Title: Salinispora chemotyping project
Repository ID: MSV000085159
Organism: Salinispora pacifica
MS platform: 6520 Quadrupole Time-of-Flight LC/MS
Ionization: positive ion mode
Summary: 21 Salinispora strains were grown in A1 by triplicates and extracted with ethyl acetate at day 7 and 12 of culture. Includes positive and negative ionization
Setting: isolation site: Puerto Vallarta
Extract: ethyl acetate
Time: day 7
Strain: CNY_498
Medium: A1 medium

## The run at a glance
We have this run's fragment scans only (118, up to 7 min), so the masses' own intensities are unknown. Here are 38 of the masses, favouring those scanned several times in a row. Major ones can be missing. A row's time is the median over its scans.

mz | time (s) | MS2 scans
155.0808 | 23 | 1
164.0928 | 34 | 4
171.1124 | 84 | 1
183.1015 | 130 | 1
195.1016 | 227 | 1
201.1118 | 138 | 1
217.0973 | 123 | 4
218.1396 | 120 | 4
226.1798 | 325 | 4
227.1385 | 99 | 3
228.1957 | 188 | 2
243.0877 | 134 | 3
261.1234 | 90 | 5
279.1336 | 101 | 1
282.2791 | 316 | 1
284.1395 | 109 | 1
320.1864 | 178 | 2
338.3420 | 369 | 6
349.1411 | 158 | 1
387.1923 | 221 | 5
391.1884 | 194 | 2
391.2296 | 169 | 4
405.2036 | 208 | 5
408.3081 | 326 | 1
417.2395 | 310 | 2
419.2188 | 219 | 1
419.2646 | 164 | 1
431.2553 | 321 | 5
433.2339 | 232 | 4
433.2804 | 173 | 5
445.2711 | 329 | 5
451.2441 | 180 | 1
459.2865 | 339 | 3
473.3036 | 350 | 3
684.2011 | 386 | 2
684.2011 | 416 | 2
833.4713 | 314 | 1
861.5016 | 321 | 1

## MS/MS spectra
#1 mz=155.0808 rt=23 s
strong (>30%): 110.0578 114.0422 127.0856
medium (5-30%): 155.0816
[M+H]+ of C7H10N2O2; a weak lead is Cyclo-prolylglycine, O=C1NCC(=O)N2CCCC12 or something close to it. Estimated probability 0.50.
Peak formulas, by exact mass:
155.0816 C7H11N2O2+ (precursor)
127.0856 C6H11N2O+ (CO lost)
Structure candidates for C7H10N2O2 [M+H]+, most likely first:
Cyclo-prolylglycine, O=C1NCC(=O)N2CCCC12: 0.34
3-prop-2-enylpiperazine-2,5-dione, C=CCC1NC(=O)CNC1=O: 0.14
other: 0.52

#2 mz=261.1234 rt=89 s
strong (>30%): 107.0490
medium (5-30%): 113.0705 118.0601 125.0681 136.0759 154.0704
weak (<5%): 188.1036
Formula C14H16N2O3, ion [M+H]+. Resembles cyclo(tyrosyl-prolyl) (O=C1C(Cc2ccc(O)cc2)N=C(O)C2CCCN12) but not peak for peak; possibly an isomer. Belongs to Organic acids and derivatives / Carboxylic acids and derivatives.
Peak formulas, by exact mass:
136.0759 C8H10NO+ (C6H7NO2 lost)
113.0705 C5H9N2O+ (C9H8O2 lost)
107.0490 C7H7O+ (C7H10N2O2 lost)

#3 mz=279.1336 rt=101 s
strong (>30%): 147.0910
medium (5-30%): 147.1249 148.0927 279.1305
Likely alpha-ribazole, Cc1cc2ncn(C3OC(CO)C(O)C3O)c2cc1C (C14H18N2O4, [M+H]+). Estimated probability 0.80. Likely class: Nucleoside and nucleotide analogues.
Peak formulas, by exact mass:
279.1305 C14H19N2O4+ (precursor)
147.0910 C9H11N2+ (piece *n1cnc2cc(C)c(C)cc21)
Structure candidates for C14H18N2O4 [M+H]+, most likely first:
alpha-ribazole, Cc1cc2ncn(C3OC(CO)C(O)C3O)c2cc1C: 0.80
other: 0.20

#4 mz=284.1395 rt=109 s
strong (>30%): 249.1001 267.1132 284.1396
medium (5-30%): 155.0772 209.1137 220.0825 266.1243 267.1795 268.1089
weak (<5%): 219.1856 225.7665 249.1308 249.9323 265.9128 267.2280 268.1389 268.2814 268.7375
Ion C16H18N3O2+, likely [M+H]+ of C16H17N3O2; structure open. This scan alone may not settle the call. Estimated probability 0.84.
Peak formulas, by exact mass:
284.1396 C16H18N3O2+ (precursor)
268.1089 C15H14N3O2+ (CH4 lost)
267.1132 C16H15N2O2+ (NH3 lost)
249.1001 C16H13N2O+ (H2O + NH3 lost)

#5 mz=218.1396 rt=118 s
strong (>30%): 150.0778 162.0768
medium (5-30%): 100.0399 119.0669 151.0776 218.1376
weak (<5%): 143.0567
Ion C11H16N5+, likely [M+H]+ of C11H15N5; structure open. Estimated probability 0.97.
Peak formulas, by exact mass:
218.1376 C11H16N5+ (precursor)
162.0768 C7H8N5+ (C4H8 lost)
150.0778 C6H8N5+ (C5H8 lost)
Structure candidates for C11H15N5 [M+H]+, most likely first:
9-methyl-N-(3-methylbut-2-enyl)purin-6-amine, CC(C)=CCNc1ncnc2c1ncn2C: 0.50
CC(C)=CCNc1ncnc2c1cnn2C: 0.07
7-methyl-N-(3-methylbut-2-enyl)purin-6-amine, CC(C)=CCNc1ncnc2ncn(C)c12: 0.07
other: 0.36

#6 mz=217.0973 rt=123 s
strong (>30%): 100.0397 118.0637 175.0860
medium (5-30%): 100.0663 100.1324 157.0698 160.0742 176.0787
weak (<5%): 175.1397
Ion C12H13N2O2+, likely [M+H]+ of C12H12N2O2; structure open. This scan alone may not settle the call. Estimated probability 0.92.
Peak formulas, by exact mass:
175.0860 C10H11N2O+ (C2H2O lost)
160.0742 C10H10NO+ (C2H3NO lost)
118.0637 C8H8N+ (C4H5NO2 lost)
100.0397 C4H6NO2+ (C8H7N lost)
Structure candidates for C12H12N2O2 [M+H]+, most likely first:
N-Acetyl-beta-oxotryptamine, CC(=O)NCC(=O)c1c[nH]c2ccccc12: 0.46
C#Cc1ccccc1NC(=O)CNC(C)=O (in silico): 0.04
other: 0.50

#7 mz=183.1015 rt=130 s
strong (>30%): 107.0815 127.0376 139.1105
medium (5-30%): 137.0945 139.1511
Ion C10H15O3+, likely [M+H]+ of C10H14O3; structure open. Estimated probability 0.89.
Peak formulas, by exact mass:
139.1105 C9H15O+ (CO2 lost)
127.0376 C6H7O3+ (C4H8 lost)
Structure candidates for C10H14O3 [M+H]+, most likely first:
5-(Tert-butyl)-2-methyl-3-furoic acid, Cc1oc(C(C)(C)C)cc1C(=O)O: 0.12
5-butyl-2-methylfuran-3-carboxylic acid, CCCCc1cc(C(=O)O)c(C)o1: 0.05
other: 0.83

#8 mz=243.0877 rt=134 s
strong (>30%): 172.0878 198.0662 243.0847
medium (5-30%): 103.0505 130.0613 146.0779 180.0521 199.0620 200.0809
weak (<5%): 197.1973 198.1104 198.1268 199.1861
Level 3: C12H10N4O2 | [M+H]+ | lumichrome or isomer | Cc1cc2nc3[nH]c(=O)[nH]c(=O)c3nc2cc1C.
Peak formulas, by exact mass:
243.0847 C12H11N4O2+ (precursor)
200.0809 C11H10N3O+ (HNCO lost)
198.0662 C11H8N3O+ (CH3NO lost)
172.0878 C10H10N3+ (C2HNO2 lost)

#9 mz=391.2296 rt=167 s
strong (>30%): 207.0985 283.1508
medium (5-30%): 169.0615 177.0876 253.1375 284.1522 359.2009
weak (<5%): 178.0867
[M+H]+ of Hexa(methoxymethyl)melamine (C15H30N6O6); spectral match. COCN(COC)c1nc(N(COC)COC)nc(N(COC)COC)n1 Isomers are not excluded. (Organic nitrogen compounds / Organonitrogen compounds).
Peak formulas, by exact mass:
359.2009 C14H27N6O5+ (CH4O lost)
283.1508 C13H21N3O4+•

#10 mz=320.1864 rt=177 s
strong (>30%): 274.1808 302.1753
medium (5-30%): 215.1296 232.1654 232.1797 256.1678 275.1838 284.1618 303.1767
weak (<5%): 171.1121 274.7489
Ion C18H26NO4+, likely [M+H]+ of C18H25NO4; structure open. Estimated probability 0.86.
Peak formulas, by exact mass:
302.1753 C18H24NO3+ (H2O lost)
284.1618 C18H22NO2+ (2 H2O lost)
274.1808 C17H24NO2+ (CH2O2 lost)
256.1678 C17H22NO+ (CH2O2 + H2O lost)
Structure candidates for C18H25NO4 [M+H]+, most likely first:
Camporidine B, CCCCCCC1CN(O)C2C=CC(=CC=CC(=O)O)C23OC13: 0.42
other: 0.58

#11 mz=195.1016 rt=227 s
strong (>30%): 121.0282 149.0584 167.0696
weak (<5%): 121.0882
Ion C11H15O3+, likely [M+H]+ of C11H14O3; structure open. Estimated probability 0.83.
Peak formulas, by exact mass:
167.0696 C9H11O3+ (C2H4 lost)
149.0584 C9H9O2+ (C2H6O lost)
121.0282 C7H5O2+ (C4H10O lost)

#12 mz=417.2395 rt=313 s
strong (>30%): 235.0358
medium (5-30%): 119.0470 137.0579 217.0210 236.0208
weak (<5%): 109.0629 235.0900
[M+H]+ of C21H37O6P; a weak lead is Salinipostin K, CCCCCCCCCCCCCOP1(=O)OCC2COC(=O)C2=C(CC)O1 or something close to it. This scan alone may not settle the call. Estimated probability 0.60.
Peak formulas, by exact mass:
235.0358 C8H12O6P+ (C13H26 lost)

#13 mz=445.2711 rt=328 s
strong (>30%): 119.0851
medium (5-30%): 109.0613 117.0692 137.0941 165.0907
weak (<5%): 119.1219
Ion C23H42O6P+, likely [M+H]+ of C23H41O6P; structure open. Estimated probability 0.77. Likely class: Lactones. This scan alone may not settle the call.
Peak formulas, by exact mass:
165.0907 C10H13O2+
119.0851 C9H11+
117.0692 C9H9+
Structure candidates for C23H41O6P [M+H]+, most likely first:
Salinipostin C, CCCCCCCCCCCCCOP1(=O)OCC2COC(=O)C2=C(CCCC)O1: 0.18
Salinipostin E, CCCCCCCCCCCCCOP1(=O)OCC2COC(=O)C2=C(CC(C)C)O1: 0.15
other: 0.67

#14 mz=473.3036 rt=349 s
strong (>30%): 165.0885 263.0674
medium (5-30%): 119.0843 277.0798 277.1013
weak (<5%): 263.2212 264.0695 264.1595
[M+H]+ of C25H45O6P; a weak lead is Salinipostin A, CCCCCCCCCCCCCCCOP1(=O)OCC2COC(=O)C2=C(CCCC)O1 or something close to it. This scan alone may not settle the call. Estimated probability 0.60.
Peak formulas, by exact mass:
263.0674 C10H16O6P+
119.0843 C9H11+

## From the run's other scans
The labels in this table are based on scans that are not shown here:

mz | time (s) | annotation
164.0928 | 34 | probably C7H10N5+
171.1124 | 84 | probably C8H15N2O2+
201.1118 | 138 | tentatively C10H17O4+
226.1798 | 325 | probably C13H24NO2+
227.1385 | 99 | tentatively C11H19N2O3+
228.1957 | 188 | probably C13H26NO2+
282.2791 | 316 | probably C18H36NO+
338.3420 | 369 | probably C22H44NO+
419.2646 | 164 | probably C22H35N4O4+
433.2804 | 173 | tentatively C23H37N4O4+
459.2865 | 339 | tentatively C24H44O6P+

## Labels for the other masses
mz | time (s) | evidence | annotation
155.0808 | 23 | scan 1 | tentatively Cyclo-prolylglycine or an isomer, C7H10N2O2 [M+H]+
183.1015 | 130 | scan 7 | probably C10H14O3 [M+H]+
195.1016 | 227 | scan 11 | probably C11H14O3 [M+H]+
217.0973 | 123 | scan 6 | probably C12H12N2O2 [M+H]+
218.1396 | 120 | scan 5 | probably C11H15N5 [M+H]+
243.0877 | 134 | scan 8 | tentatively lumichrome or an isomer, C12H10N4O2 [M+H]+
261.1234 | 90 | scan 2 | tentatively cyclo(tyrosyl-prolyl) or an isomer, C14H16N2O3 [M+H]+
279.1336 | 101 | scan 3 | likely alpha-ribazole, C14H18N2O4 [M+H]+
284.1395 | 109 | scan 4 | probably C16H17N3O2 [M+H]+
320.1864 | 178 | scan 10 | probably C18H25NO4 [M+H]+
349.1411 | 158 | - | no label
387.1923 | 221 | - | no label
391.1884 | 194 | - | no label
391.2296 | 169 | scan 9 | putatively Hexa(methoxymethyl)melamine, C15H30N6O6 [M+H]+, usually a lab contaminant
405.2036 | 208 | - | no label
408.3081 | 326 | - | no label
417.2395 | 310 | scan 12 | tentatively Salinipostin K or an isomer, C21H37O6P [M+H]+
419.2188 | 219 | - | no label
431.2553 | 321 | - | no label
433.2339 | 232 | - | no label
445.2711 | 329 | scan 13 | probably C23H41O6P [M+H]+
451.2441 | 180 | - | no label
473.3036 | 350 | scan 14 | tentatively Salinipostin A or an isomer, C25H45O6P [M+H]+
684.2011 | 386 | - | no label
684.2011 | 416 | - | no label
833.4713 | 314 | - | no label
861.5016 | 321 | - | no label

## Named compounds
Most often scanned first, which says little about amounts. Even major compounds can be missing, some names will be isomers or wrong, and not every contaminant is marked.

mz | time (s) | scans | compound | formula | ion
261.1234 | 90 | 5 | tentatively cyclo(tyrosyl-prolyl) or an isomer | C14H16N2O3 | [M+H]+
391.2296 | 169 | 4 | putatively Hexa(methoxymethyl)melamine, usually a lab contaminant | C15H30N6O6 | [M+H]+
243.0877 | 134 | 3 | tentatively lumichrome or an isomer | C12H10N4O2 | [M+H]+
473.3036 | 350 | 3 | tentatively Salinipostin A or an isomer | C25H45O6P | [M+H]+
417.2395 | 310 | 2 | tentatively Salinipostin K or an isomer | C21H37O6P | [M+H]+
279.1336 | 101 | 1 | likely alpha-ribazole | C14H18N2O4 | [M+H]+
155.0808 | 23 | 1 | tentatively Cyclo-prolylglycine or an isomer | C7H10N2O2 | [M+H]+